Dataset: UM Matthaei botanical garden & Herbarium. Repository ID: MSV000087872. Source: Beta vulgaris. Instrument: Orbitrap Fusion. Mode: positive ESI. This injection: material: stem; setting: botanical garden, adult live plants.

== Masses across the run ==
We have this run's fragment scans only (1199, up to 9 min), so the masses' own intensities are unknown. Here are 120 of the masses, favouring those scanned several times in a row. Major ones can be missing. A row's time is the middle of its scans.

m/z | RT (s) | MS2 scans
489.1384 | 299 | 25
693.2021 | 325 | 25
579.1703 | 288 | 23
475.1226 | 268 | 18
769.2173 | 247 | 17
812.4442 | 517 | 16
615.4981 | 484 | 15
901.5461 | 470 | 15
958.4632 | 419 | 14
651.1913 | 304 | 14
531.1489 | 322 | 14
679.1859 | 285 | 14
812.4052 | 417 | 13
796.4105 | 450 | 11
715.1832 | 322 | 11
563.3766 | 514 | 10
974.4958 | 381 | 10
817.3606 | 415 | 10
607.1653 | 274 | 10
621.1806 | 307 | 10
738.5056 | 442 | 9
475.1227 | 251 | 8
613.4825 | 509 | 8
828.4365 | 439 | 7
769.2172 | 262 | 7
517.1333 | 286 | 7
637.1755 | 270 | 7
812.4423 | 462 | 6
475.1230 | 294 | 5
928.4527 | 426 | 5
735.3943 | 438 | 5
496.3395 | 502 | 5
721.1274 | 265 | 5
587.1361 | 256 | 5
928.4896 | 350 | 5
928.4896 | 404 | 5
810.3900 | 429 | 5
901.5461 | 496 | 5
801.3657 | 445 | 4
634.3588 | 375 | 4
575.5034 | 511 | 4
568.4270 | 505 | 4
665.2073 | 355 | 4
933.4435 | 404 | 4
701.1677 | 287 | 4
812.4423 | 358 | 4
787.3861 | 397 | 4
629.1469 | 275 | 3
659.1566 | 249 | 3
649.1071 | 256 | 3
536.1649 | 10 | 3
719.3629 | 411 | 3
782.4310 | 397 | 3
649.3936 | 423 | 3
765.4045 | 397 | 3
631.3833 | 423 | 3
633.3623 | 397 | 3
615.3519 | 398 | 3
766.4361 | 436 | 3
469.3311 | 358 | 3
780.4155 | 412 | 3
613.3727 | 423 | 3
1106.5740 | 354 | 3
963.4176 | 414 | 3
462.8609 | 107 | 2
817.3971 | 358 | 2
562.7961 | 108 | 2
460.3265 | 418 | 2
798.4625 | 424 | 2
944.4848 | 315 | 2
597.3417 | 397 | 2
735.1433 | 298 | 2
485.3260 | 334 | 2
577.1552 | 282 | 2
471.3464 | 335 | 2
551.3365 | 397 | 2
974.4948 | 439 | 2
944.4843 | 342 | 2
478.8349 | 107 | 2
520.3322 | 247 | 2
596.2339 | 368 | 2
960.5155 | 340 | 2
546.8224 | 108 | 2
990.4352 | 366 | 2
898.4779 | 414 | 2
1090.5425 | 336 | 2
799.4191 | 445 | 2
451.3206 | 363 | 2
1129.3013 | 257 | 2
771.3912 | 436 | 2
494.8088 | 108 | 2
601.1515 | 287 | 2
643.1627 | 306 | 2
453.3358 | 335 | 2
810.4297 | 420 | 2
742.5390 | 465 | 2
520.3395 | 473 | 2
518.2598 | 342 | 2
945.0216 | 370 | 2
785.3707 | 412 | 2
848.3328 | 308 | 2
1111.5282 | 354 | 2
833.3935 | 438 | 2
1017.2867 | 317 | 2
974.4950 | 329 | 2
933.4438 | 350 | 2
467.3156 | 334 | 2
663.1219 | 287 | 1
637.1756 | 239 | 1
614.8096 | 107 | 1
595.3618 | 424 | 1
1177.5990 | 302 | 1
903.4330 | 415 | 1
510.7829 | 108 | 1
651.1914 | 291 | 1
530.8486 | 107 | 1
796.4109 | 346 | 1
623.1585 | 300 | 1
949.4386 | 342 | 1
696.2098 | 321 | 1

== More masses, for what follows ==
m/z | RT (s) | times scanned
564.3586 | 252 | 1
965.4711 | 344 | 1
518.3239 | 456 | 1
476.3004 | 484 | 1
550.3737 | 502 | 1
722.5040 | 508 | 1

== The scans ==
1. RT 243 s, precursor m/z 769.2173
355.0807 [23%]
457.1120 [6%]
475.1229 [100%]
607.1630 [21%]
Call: Ion C34H41O20+, likely [M+H]+ of C34H40O20; structure open. (p = 0.97). Class: Flavonoids.
Assigned peaks: 355.0807 = C19H15O7+; 457.1120 = C23H21O10+; 475.1229 = C23H23O11+

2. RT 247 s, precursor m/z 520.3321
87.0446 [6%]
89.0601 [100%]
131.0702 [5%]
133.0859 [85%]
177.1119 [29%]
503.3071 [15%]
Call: Level 2: undecaethylene glycol | C22H46O12 | [M+NH4]+ | OCCOCCOCCOCCOCCOCCOCCOCCOCCOCCOCCO. Compound class: Organic oxygen compounds > Organooxygen compounds.
Assigned peaks: 87.0446 = C4H7O2+; 89.0601 = C4H9O2+ (*CCOCCO); 131.0702 = C6H11O3+; 133.0859 = C6H13O3+ (*CCOCCOCCO); 177.1119 = C8H17O4+ (*CCOCCOCCOCCO); 503.3071 = C22H47O12+ (NH3 lost)

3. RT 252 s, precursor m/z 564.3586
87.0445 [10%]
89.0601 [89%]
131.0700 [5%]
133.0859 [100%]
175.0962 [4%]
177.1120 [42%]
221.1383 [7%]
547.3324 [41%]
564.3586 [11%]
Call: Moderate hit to dodecaethylene glycol, OCCOCCOCCOCCOCCOCCOCCOCCOCCOCCOCCOCCO; C24H50O13 as [M+NH4]+. The formula is firmer than the structure.
Assigned peaks: 87.0445 = C4H7O2+; 89.0601 = C4H9O2+; 131.0700 = C6H11O3+; 133.0859 = C6H13O3+; 175.0962 = C8H15O4+; 177.1120 = C8H17O4+; 221.1383 = C10H21O5+; 547.3324 = C24H51O13+ (NH3 lost); 564.3586 = C24H54NO13+ precursor

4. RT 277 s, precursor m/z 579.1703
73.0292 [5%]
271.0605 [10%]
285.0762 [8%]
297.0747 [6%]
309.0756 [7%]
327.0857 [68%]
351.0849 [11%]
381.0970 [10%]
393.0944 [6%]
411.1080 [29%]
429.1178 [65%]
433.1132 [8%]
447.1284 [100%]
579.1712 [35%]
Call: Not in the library, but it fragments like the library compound (O=c1c(-c2ccc(O)cc2)coc2c(C3OC(CO)C(O)C(OC4OCC(O)C(O)C4O)C3O)c(O)cc(O)c12) offset by +14.0157 = +CH2. Ion C27H31O14+, neutral C27H30O14. Likely change: one more CH2 (methylated form or homolog). Treat the relationship as a lead only.
Assigned peaks: 73.0292 = C3H5O2+; 271.0605 = C15H11O5+; 285.0762 = C16H13O5+; 297.0747 = C17H13O5+; 309.0756 = C18H13O5+; 327.0857 = C18H15O6+; 351.0849 = C20H15O6+; 381.0970 = C21H17O7+ (C6H14O7 lost); 411.1080 = C22H19O8+ (C5H12O6 lost); 429.1178 = C22H21O9+ (C5H10O5 lost); 433.1132 = C21H21O10+ (C6H10O4 lost); 447.1284 = C22H23O10+ (C5H8O4 lost); 579.1712 = C27H31O14+ precursor

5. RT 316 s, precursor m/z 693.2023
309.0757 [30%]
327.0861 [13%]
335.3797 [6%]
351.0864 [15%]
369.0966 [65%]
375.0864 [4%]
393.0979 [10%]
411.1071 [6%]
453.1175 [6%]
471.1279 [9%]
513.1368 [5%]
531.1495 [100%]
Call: Ion C32H37O17+, likely [M+H]+ of C32H36O17; structure open. (p = 0.99). Class: Flavonoids.
Assigned peaks: 309.0757 = C18H13O5+; 327.0861 = C18H15O6+; 351.0864 = C20H15O6+; 369.0966 = C20H17O7+; 375.0864 = C22H15O6+; 393.0979 = C22H17O7+; 411.1071 = C22H19O8+; 453.1175 = C24H21O9+; 471.1279 = C24H23O10+; 531.1495 = C26H27O12+ (C6H10O5 lost)

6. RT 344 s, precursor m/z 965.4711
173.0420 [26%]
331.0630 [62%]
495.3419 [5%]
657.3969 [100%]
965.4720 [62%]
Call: Tentatively CC1(C)CCC2(C(=O)OC3OC(CO)C(O)C(O)C3O)CCC3(C)C(=CCC4C5(C)CCC(OC6OC(C(=O)O)C(O)C(OC7OCC(O)C(O)C7O)C6O)C(C)(CO)C5CCC43C)C2C1 or a related isomer (C47H74O19, [M+Na]+). (p = 0.52). Class: Prenol lipids.
Assigned peaks: 173.0420 = C5H10NaO5+; 331.0630 = C11H16NaO10+; 965.4720 = C47H74NaO19+ precursor

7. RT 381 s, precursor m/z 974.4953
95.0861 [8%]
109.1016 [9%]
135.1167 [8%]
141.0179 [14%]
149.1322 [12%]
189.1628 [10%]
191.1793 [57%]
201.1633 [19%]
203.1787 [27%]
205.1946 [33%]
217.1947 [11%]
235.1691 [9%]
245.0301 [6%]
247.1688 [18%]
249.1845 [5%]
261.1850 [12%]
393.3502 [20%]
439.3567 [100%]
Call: [M+NH4]+ of C47H72O20: Betavulgaroside III, CC1(C)CCC2(C(=O)OC3OC(CO)C(O)C(O)C3O)CCC3(C)C(=CCC4C5(C)CCC(OC6OC(C(=O)O)C(O)C(OC(OCC(=O)O)C(O)C(=O)O)C6O)C(C)(C)C5CCC43C)C2C1, or an isomer much like it. (p = 0.92). Class: Prenol lipids.
Chance of each structure for C47H72O20 [M+NH4]+: Betavulgaroside III, CC1(C)CCC2(C(=O)OC3OC(CO)C(O)C(O)C3O)CCC3(C)C(=CCC4C5(C)CCC(OC6OC(C(=O)O)C(O)C(OC(OCC(=O)O)C(O)C(=O)O)C6O)C(C)(C)C5CCC43C)C2C1 0.12; other 0.88
Assigned peaks: 95.0861 = C7H11+; 109.1016 = C8H13+; 135.1167 = C10H15+; 141.0179 = C6H5O4+; 149.1322 = C11H17+; 191.1793 = C14H23+; 201.1633 = C15H21+; 203.1787 = C15H23+; 205.1946 = C15H25+; 217.1947 = C16H25+; 235.1691 = C15H23O2+; 245.0301 = C9H9O8+; 247.1688 = C16H23O2+; 249.1845 = C16H25O2+; 261.1850 = C17H25O2+; 393.3502 = C29H45+; 439.3567 = C30H47O2+

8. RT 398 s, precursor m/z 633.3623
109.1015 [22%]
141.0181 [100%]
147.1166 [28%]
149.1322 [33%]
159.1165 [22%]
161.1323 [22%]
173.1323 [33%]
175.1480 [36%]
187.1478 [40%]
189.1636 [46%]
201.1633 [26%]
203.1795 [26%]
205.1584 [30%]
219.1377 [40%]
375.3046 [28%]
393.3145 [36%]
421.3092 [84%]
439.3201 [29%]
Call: Tentatively C=C1CCC2(C(=O)O)CCC3(C)C(=CCC4C5(C)CCC(OC6OC(C(=O)O)C(O)C(O)C6O)C(C)(CO)C5CCC43C)C2C1 or a related isomer (C35H52O10, [M+H]+). (p = 0.50).
Assigned peaks: 109.1015 = C8H13+; 141.0181 = C6H5O4+; 147.1166 = C11H15+; 149.1322 = C11H17+; 159.1165 = C12H15+; 161.1323 = C12H17+; 173.1323 = C13H17+; 175.1480 = C13H19+; 187.1478 = C14H19+; 189.1636 = C14H21+; 201.1633 = C15H21+; 203.1795 = C15H23+; 205.1584 = C14H21O+; 219.1377 = C14H19O2+; 375.3046 = C28H39+; 393.3145 = C28H41O+; 421.3092 = C29H41O2+; 439.3201 = C29H43O3+ (C6H10O7 lost)

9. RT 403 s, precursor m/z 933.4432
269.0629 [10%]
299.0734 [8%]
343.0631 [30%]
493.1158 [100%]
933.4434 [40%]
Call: Tentatively CC1(C)CCC2C(=O)CC3(C)C(=CCC4C5(C)CCC(OC6OC(C(=O)O)C(O)C(OC7OCC(O)C(O)C7O)C6OC6OC(CO)C(O)C(O)C6O)C(C)(C=O)C5CCC43C)C2C1 or a related isomer (C46H70O18, [M+Na]+). (p = 0.51).
Chance of each structure for C46H70O18 [M+Na]+: CC1(C)CCC2C(=O)CC3(C)C(=CCC4C5(C)CCC(OC6OC(C(=O)O)C(O)C(OC7OCC(O)C(O)C7O)C6OC6OC(CO)C(O)C(O)C6O)C(C)(C=O)C5CCC43C)C2C1 0.18; other 0.82
Assigned peaks: 269.0629 = C10H14NaO7+; 299.0734 = C11H16NaO8+; 343.0631 = C12H16NaO10+; 933.4434 = C46H70NaO18+ precursor

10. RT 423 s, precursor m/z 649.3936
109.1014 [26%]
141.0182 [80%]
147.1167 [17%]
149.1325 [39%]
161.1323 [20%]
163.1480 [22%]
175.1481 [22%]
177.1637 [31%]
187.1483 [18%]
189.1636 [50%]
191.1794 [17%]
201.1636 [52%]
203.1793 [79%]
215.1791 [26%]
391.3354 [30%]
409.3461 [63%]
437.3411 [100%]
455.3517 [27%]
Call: [M+H]+ of C36H56O10: CC1(C)CCC2(C(=O)O)CCC3(C)C(=CCC4C5(C)CCC(OC6OC(C(=O)O)C(O)C(O)C6O)C(C)(CO)C5CCC43C)C2C1, or an isomer much like it. (p = 0.92). Class: Prenol lipids.
Chance of each structure for C36H56O10 [M+H]+: CC1(C)CCC2(C(=O)O)CCC3(C)C(=CCC4C5(C)CCC(OC6OC(C(=O)O)C(O)C(O)C6O)C(C)(CO)C5CCC43C)C2C1 0.48; other 0.52
Assigned peaks: 109.1014 = C8H13+; 141.0182 = C6H5O4+; 147.1167 = C11H15+; 149.1325 = C11H17+; 161.1323 = C12H17+; 163.1480 = C12H19+; 175.1481 = C13H19+; 177.1637 = C13H21+; 187.1483 = C14H19+; 189.1636 = C14H21+; 191.1794 = C14H23+; 201.1636 = C15H21+; 203.1793 = C15H23+; 215.1791 = C16H23+; 391.3354 = C29H43+; 409.3461 = C29H45O+; 437.3411 = C30H45O2+; 455.3517 = C30H47O3+ (C6H10O7 lost)

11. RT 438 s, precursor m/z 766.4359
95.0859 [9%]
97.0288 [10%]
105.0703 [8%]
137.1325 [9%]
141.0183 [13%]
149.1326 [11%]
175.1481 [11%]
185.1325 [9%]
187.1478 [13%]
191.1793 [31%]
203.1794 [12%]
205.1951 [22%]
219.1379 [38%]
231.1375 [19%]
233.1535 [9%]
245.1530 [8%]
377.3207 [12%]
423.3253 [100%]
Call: Tentatively Pfaffoside A, CC12CCC3(C(=O)O)C(C1)C1=CCC4C5(C)CCC(OC6OC(C(=O)O)C(O)C(O)C6OC6OCC(O)C(O)C6O)C(C)(C)C5CCC4(C)C1(C)CC23 or a related isomer (C40H60O13, [M+NH4]+). (p = 0.52).
Assigned peaks: 95.0859 = C7H11+; 97.0288 = C5H5O2+; 105.0703 = C8H9+; 137.1325 = C10H17+; 141.0183 = C6H5O4+; 149.1326 = C11H17+; 175.1481 = C13H19+; 185.1325 = C14H17+; 187.1478 = C14H19+; 191.1793 = C14H23+; 203.1794 = C15H23+; 205.1951 = C15H25+; 219.1379 = C14H19O2+; 231.1375 = C15H19O2+; 233.1535 = C15H21O2+; 245.1530 = C16H21O2+; 377.3207 = C28H41+; 423.3253 = C29H43O2+

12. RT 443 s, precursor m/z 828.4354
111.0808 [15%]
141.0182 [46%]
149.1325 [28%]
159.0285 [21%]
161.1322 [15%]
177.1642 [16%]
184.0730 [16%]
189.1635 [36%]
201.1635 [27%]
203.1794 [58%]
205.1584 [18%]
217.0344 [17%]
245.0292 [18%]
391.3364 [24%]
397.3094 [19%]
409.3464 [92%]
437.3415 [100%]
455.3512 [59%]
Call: Tentatively Betavulgaroside VII, CC1(C)CCC2(C(=O)O)CCC3(C)C(=CCC4C5(C)CCC(OC6OC(C(=O)O)C(O)C(OC(OCC(=O)O)C(O)C(=O)O)C6O)C(C)(CO)C5CCC43C)C2C1 or a related isomer (C41H62O16, [M+NH4]+). (p = 0.51).
Chance of each structure for C41H62O16 [M+NH4]+: Betavulgaroside VII, CC1(C)CCC2(C(=O)O)CCC3(C)C(=CCC4C5(C)CCC(OC6OC(C(=O)O)C(O)C(OC(OCC(=O)O)C(O)C(=O)O)C6O)C(C)(CO)C5CCC43C)C2C1 0.23; other 0.77
Assigned peaks: 111.0808 = C7H11O+; 141.0182 = C6H5O4+; 149.1325 = C11H17+; 159.0285 = C6H7O5+; 161.1322 = C12H17+; 177.1642 = C13H21+; 189.1635 = C14H21+; 201.1635 = C15H21+; 203.1794 = C15H23+; 205.1584 = C14H21O+; 217.0344 = C8H9O7+; 245.0292 = C9H9O8+; 391.3364 = C29H43+; 397.3094 = C27H41O2+; 409.3464 = C29H45O+; 437.3415 = C30H45O2+; 455.3512 = C30H47O3+

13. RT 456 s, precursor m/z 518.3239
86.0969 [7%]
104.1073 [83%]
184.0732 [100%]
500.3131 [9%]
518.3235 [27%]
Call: LPC 18:3, C26H48NO7P, [M+H]+; lysophosphatidylcholine by its class-specific fragments.
Assigned peaks: 86.0969 = C5H12N+; 104.1073 = C5H14NO+; 184.0732 = C5H15NO4P+; 500.3131 = C26H47NO6P+ (H2O lost); 518.3235 = C26H49NO7P+ precursor

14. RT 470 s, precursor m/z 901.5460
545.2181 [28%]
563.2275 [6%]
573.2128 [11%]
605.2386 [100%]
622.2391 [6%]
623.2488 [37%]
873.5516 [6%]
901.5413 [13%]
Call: Ion C55H73N4O7+, likely [M+H]+ of C55H72N4O7; structure open. (p = 0.85).
Assigned peaks: 545.2181 = C33H29N4O4+; 563.2275 = C33H31N4O5+; 573.2128 = C34H29N4O5+; 605.2386 = C35H33N4O6+; 623.2488 = C35H35N4O7+; 873.5516 = C54H73N4O6+ (CO lost); 901.5413 = C55H73N4O7+ precursor

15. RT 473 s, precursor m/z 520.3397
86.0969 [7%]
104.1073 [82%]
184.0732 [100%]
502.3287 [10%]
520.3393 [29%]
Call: Fragments are those of a lysophosphatidylcholine. Mass fits LPC 18:2, C26H50NO7P, as [M+H]+.
Assigned peaks: 86.0969 = C5H12N+; 104.1073 = C5H14NO+; 184.0732 = C5H15NO4P+; 502.3287 = C26H49NO6P+ (H2O lost); 520.3393 = C26H51NO7P+ precursor

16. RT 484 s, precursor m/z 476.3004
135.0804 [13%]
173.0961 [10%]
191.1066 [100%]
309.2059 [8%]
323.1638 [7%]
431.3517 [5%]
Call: Likely CCCCOCCOCC(O)COc1ccc(C(C)(C)c2ccc(OCC3CO3)cc2)cc1 (C27H38O6, [M+NH4]+). (p = 0.78).
Chance of each structure for C27H38O6 [M+NH4]+: CCCCOCCOCC(O)COc1ccc(C(C)(C)c2ccc(OCC3CO3)cc2)cc1 0.78; other 0.22
Assigned peaks: 135.0804 = C9H11O+; 173.0961 = C12H13O+; 191.1066 = C12H15O2+ (*C(C)(C)c1ccc(OCC2CO2)cc1); 309.2059 = C18H29O4+ (*C(C)(C)c1ccc(OCC(O)COCCOCCCC)cc1)

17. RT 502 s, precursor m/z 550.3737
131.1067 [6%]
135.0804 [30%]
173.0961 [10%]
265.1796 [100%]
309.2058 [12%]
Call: [M+NH4]+ of C31H48O7; best candidate, uncertain: CCCCOCCOCC(O)COc1ccc(C(C)(C)c2ccc(OCC(O)COCCCC)cc2)cc1. (p = 0.65). Class: Benzene and substituted derivatives.
Chance of each structure for C31H48O7 [M+NH4]+: CCCCOCCOCC(O)COc1ccc(C(C)(C)c2ccc(OCC(O)COCCCC)cc2)cc1 0.65; CC(C)COCCOCC(O)COc1ccc(C(C)(C)c2ccc(OCC(O)COCC(C)C)cc2)cc1 (in silico) 0.03; other 0.32
Assigned peaks: 131.1067 = C7H15O2+; 135.0804 = C9H11O+; 173.0961 = C12H13O+; 265.1796 = C16H25O3+; 309.2058 = C18H29O4+

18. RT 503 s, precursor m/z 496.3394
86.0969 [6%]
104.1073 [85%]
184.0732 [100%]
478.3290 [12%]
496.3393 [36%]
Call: LPC 16:0, C24H50NO7P, [M+H]+; lysophosphatidylcholine by its class-specific fragments.
Assigned peaks: 86.0969 = C5H12N+; 104.1073 = C5H14NO+; 184.0732 = C5H15NO4P+; 478.3290 = C24H49NO6P+ (H2O lost); 496.3393 = C24H51NO7P+ precursor

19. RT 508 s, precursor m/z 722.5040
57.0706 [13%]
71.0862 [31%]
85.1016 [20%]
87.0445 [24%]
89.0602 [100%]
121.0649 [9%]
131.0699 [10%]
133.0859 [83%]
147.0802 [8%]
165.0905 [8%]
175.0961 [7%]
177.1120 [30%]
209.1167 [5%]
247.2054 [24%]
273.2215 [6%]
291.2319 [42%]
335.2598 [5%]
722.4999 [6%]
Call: Tentatively CCCCCCCCCc1ccc(OCCOCCOCCOCCOCCOCCOCCOCCOCCOCCOCCO)cc1 or a related isomer (C37H68O12, [M+NH4]+). (p = 0.52). Class: Phenol ethers.
Chance of each structure for C37H68O12 [M+NH4]+: CCCCCCCCCc1ccc(OCCOCCOCCOCCOCCOCCOCCOCCOCCOCCOCCO)cc1 0.37; CCCCCCC(C)(C)c1ccc(OCCOCCOCCOCCOCCOCCOCCOCCOCCOCCOCCO)cc1 0.11; CCC(C)CCC(CC)c1ccc(OCCOCCOCCOCCOCCOCCOCCOCCOCCOCCOCCO)cc1 0.06; other 0.46
Assigned peaks: 57.0706 = C4H9+; 71.0862 = C5H11+; 85.1016 = C6H13+; 87.0445 = C4H7O2+; 89.0602 = C4H9O2+; 121.0649 = C8H9O+; 131.0699 = C6H11O3+; 133.0859 = C6H13O3+; 147.0802 = C10H11O+; 165.0905 = C10H13O2+; 175.0961 = C8H15O4+; 177.1120 = C8H17O4+; 209.1167 = C12H17O3+; 247.2054 = C17H27O+; 273.2215 = C19H29O+; 291.2319 = C19H31O2+; 335.2598 = C21H35O3+; 722.4999 = C37H72NO12+ precursor

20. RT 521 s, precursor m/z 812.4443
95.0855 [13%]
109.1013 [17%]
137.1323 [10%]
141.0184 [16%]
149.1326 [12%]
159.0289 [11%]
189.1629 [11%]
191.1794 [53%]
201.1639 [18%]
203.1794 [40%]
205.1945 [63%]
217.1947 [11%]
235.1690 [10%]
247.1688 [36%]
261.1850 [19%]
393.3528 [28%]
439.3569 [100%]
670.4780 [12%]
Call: Ion C41H66NO15+, likely [M+NH4]+ of C41H62O15; structure open. (p = 0.89). Class: Prenol lipids. A better scan would help confirm this.
Chance of each structure for C41H62O15 [M+NH4]+: Betavulgaroside IV, CC1(C)CCC2(C(=O)O)CCC3(C)C(=CCC4C5(C)CCC(OC6OC(C(=O)O)C(O)C(OC(OCC(=O)O)C(O)C(=O)O)C6O)C(C)(C)C5CCC43C)C2C1 0.35; CC1C(OC2OC(C(=O)O)C(O)C(O)C2OC2OC(C(=O)O)C(O)C(O)C2O)CCC2(C)C1CCC1(C)C2CC=C2C3CC(C)(C(=O)O)CCC3(C)CCC21C 0.06; other 0.59
Assigned peaks: 95.0855 = C7H11+; 109.1013 = C8H13+; 137.1323 = C10H17+; 141.0184 = C6H5O4+; 149.1326 = C11H17+; 159.0289 = C6H7O5+; 191.1794 = C14H23+; 201.1639 = C15H21+; 203.1794 = C15H23+; 205.1945 = C15H25+; 217.1947 = C16H25+; 235.1690 = C15H23O2+; 247.1688 = C16H23O2+; 261.1850 = C17H25O2+; 393.3528 = C29H45+; 439.3569 = C30H47O2+

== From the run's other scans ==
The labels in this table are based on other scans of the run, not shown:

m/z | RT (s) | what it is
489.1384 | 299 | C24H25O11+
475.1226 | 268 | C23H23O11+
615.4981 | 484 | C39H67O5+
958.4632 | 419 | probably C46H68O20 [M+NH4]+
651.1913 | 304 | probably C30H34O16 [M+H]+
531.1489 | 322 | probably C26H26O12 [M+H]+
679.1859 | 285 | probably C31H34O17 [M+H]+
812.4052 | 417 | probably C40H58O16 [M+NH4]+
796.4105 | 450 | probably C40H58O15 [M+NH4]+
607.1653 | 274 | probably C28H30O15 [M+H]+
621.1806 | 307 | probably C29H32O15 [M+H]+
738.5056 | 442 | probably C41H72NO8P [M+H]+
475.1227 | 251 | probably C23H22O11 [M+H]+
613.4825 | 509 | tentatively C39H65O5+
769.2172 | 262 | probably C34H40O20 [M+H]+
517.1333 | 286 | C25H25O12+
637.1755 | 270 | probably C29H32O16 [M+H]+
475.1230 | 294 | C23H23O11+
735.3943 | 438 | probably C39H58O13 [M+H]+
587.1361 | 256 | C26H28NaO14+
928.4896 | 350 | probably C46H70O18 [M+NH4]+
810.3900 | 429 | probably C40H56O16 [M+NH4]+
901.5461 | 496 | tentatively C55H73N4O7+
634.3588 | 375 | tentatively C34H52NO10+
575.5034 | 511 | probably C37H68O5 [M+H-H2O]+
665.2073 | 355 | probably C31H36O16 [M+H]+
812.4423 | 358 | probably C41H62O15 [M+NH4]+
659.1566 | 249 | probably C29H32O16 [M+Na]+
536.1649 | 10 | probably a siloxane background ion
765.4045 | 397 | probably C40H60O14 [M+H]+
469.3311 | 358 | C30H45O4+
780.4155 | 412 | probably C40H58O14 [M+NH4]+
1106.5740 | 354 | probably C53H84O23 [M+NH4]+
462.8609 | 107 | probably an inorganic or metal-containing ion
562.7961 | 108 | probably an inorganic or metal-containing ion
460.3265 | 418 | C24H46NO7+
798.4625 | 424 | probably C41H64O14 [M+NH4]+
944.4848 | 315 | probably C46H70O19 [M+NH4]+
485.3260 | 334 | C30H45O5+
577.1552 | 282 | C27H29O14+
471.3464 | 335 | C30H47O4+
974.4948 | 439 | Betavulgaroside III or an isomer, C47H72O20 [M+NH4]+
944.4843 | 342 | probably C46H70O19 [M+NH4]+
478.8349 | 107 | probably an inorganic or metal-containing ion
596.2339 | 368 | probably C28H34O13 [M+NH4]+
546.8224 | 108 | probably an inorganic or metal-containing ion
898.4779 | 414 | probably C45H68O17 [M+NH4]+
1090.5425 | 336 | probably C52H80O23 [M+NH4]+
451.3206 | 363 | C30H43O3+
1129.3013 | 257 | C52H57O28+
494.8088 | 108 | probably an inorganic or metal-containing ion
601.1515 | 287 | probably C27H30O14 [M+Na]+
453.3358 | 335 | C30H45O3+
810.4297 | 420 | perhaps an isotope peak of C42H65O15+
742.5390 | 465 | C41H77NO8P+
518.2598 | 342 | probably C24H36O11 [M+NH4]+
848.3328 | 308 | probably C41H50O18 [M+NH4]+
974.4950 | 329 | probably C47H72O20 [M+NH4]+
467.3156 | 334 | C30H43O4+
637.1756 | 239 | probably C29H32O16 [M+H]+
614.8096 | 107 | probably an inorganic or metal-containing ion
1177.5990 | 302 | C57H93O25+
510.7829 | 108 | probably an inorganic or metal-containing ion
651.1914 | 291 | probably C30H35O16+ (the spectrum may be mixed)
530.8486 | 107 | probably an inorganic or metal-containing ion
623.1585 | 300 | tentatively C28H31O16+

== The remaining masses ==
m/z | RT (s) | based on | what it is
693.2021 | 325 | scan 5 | probably C32H36O17 [M+H]+
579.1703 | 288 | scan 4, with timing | probably [M+H]+ of the molecule that gives 601.1515 (C27H30O14)
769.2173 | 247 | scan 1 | probably C34H40O20 [M+H]+
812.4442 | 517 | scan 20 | probably C41H62O15 [M+NH4]+
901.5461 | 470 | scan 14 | probably C55H72N4O7 [M+H]+
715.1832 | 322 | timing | probably [M+Na]+ of the molecule that gives 693.2021 (C32H36O17)
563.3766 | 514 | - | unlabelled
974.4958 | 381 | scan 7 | Betavulgaroside III or an isomer, C47H72O20 [M+NH4]+
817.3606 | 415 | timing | probably [M+Na]+ of the molecule that gives 812.4052 (C40H58O16)
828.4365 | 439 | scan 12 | tentatively Betavulgaroside VII or an isomer, C41H62O16 [M+NH4]+
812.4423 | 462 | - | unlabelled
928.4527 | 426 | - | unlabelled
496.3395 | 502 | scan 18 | LPC 16:0, C24H50NO7P [M+H]+
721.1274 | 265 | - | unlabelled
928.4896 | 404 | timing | probably [M+NH4]+ of the molecule that gives 933.4435 (C46H70O18)
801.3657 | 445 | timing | probably [M+Na]+ of the molecule that gives 796.4105 (C40H58O15)
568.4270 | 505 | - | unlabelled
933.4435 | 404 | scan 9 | tentatively CC1(C)CCC2C(=O)CC3(C)C(=CCC4C5(C)CCC(OC6OC(C(=O)O)C(O)C(OC7OCC(O)C(O)C7O)C6OC6OC(CO)C(O)C(O)C6O)C(C)(C=O)C5CCC43C)C2C1 or an isomer, C46H70O18 [M+Na]+
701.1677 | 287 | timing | probably [M+Na]+ of the molecule that gives 679.1859 (C31H34O17)
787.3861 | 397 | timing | probably [M+Na]+ of the molecule that gives 765.4045 (C40H60O14)
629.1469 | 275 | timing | probably [M+Na]+ of the molecule that gives 607.1653 (C28H30O15)
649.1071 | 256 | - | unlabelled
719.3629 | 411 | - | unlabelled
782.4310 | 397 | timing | probably [M+NH4]+ of the molecule that gives 765.4045 (C40H60O14)
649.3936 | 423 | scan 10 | CC1(C)CCC2(C(=O)O)CCC3(C)C(=CCC4C5(C)CCC(OC6OC(C(=O)O)C(O)C(O)C6O)C(C)(CO)C5CCC43C)C2C1 or an isomer, C36H56O10 [M+H]+
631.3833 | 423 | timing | probably [M+H-H2O]+ of the molecule that gives 649.3936 (C36H56O10)
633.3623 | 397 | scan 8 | tentatively C=C1CCC2(C(=O)O)CCC3(C)C(=CCC4C5(C)CCC(OC6OC(C(=O)O)C(O)C(O)C6O)C(C)(CO)C5CCC43C)C2C1 or an isomer, C35H52O10 [M+H]+
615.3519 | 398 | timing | probably [M+H-H2O]+ of the molecule that gives 633.3623 (C35H52O10)
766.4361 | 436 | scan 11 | tentatively Pfaffoside A or an isomer, C40H60O13 [M+NH4]+
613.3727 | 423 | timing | probably [M+H-2H2O]+ of the molecule that gives 649.3936 (C36H56O10)
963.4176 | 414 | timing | probably [M+Na]+ of the molecule that gives 958.4632 (C46H68O20)
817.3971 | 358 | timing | probably [M+Na]+ of the molecule that gives 812.4423 (C41H62O15)
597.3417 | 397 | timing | probably [M+H-2H2O]+ of the molecule that gives 633.3623 (C35H52O10)
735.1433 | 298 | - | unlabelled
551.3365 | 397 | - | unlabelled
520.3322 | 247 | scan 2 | putatively undecaethylene glycol, C22H46O12 [M+NH4]+, usually a lab contaminant
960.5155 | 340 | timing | probably [M+NH4]+ of the molecule that gives 965.4711 (C47H74O19)
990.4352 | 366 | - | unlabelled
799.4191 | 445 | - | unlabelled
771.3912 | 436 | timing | probably [M+Na]+ of the molecule that gives 766.4361 (tentatively Pfaffoside A or an isomer)
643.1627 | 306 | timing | probably [M+Na]+ of the molecule that gives 621.1806 (C29H32O15)
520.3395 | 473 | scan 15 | LPC 18:2, C26H50NO7P [M+H]+
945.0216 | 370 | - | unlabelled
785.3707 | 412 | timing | probably [M+Na]+ of the molecule that gives 780.4155 (C40H58O14)
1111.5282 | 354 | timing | probably [M+Na]+ of the molecule that gives 1106.5740 (C53H84O23)
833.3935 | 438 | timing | probably [M+Na]+ of the molecule that gives 828.4365 (tentatively Betavulgaroside VII or an isomer)
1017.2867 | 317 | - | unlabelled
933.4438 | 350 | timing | probably [M+Na]+ of the molecule that gives 928.4896 (C46H70O18)
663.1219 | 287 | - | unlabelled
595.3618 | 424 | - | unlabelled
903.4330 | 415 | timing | probably [M+Na]+ of the molecule that gives 898.4779 (C45H68O17)
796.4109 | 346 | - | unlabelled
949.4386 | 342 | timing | probably [M+Na]+ of the molecule that gives 944.4843 (C46H70O19)
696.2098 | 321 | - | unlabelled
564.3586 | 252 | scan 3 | tentatively dodecaethylene glycol or an isomer, C24H50O13 [M+NH4]+, usually a lab contaminant
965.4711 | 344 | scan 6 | tentatively CC1(C)CCC2(C(=O)OC3OC(CO)C(O)C(O)C3O)CCC3(C)C(=CCC4C5(C)CCC(OC6OC(C(=O)O)C(O)C(OC7OCC(O)C(O)C7O)C6O)C(C)(CO)C5CCC43C)C2C1 or an isomer, C47H74O19 [M+Na]+
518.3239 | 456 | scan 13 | LPC 18:3, C26H48NO7P [M+H]+
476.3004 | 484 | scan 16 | likely CCCCOCCOCC(O)COc1ccc(C(C)(C)c2ccc(OCC3CO3)cc2)cc1, C27H38O6 [M+NH4]+, usually a lab contaminant
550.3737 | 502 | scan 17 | tentatively CCCCOCCOCC(O)COc1ccc(C(C)(C)c2ccc(OCC(O)COCCCC)cc2)cc1, C31H48O7 [M+NH4]+, usually a lab contaminant
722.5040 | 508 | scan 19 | tentatively CCCCCCCCCc1ccc(OCCOCCOCCOCCOCCOCCOCCOCCOCCOCCOCCO)cc1 or an isomer, C37H68O12 [M+NH4]+, usually a lab contaminant

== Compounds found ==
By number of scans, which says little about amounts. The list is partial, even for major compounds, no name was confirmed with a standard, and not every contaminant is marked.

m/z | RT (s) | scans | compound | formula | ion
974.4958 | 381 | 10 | Betavulgaroside III or an isomer | C47H72O20 | [M+NH4]+
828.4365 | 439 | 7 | tentatively Betavulgaroside VII or an isomer | C41H62O16 | [M+NH4]+
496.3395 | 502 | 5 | LPC 16:0 | C24H50NO7P | [M+H]+
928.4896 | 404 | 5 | tentatively CC1(C)CCC2C(=O)CC3(C)C(=CCC4C5(C)CCC(OC6OC(C(=O)O)C(O)C(OC7OCC(O)C(O)C7O)C6OC6OC(CO)C(O)C(O)C6O)C(C)(C=O)C5CCC43C)C2C1 or an isomer | C46H70O18 | probably [M+NH4]+
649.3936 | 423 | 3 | CC1(C)CCC2(C(=O)O)CCC3(C)C(=CCC4C5(C)CCC(OC6OC(C(=O)O)C(O)C(O)C6O)C(C)(CO)C5CCC43C)C2C1 or an isomer | C36H56O10 | [M+H]+
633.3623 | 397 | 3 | tentatively C=C1CCC2(C(=O)O)CCC3(C)C(=CCC4C5(C)CCC(OC6OC(C(=O)O)C(O)C(O)C6O)C(C)(CO)C5CCC43C)C2C1 or an isomer | C35H52O10 | [M+H]+
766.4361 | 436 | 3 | tentatively Pfaffoside A or an isomer | C40H60O13 | [M+NH4]+
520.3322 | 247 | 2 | putatively undecaethylene glycol, usually a lab contaminant | C22H46O12 | [M+NH4]+
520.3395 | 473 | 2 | LPC 18:2 | C26H50NO7P | [M+H]+
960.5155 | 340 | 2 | tentatively CC1(C)CCC2(C(=O)OC3OC(CO)C(O)C(O)C3O)CCC3(C)C(=CCC4C5(C)CCC(OC6OC(C(=O)O)C(O)C(OC7OCC(O)C(O)C7O)C6O)C(C)(CO)C5CCC43C)C2C1 or an isomer | C47H74O19 | probably [M+NH4]+
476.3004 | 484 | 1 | likely CCCCOCCOCC(O)COc1ccc(C(C)(C)c2ccc(OCC3CO3)cc2)cc1, usually a lab contaminant | C27H38O6 | [M+NH4]+
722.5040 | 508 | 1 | tentatively CCCCCCCCCc1ccc(OCCOCCOCCOCCOCCOCCOCCOCCOCCOCCOCCO)cc1 or an isomer, usually a lab contaminant | C37H68O12 | [M+NH4]+
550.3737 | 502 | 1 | tentatively CCCCOCCOCC(O)COc1ccc(C(C)(C)c2ccc(OCC(O)COCCCC)cc2)cc1, usually a lab contaminant | C31H48O7 | [M+NH4]+
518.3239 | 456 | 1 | LPC 18:3 | C26H48NO7P | [M+H]+
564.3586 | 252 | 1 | tentatively dodecaethylene glycol or an isomer, usually a lab contaminant | C24H50O13 | [M+NH4]+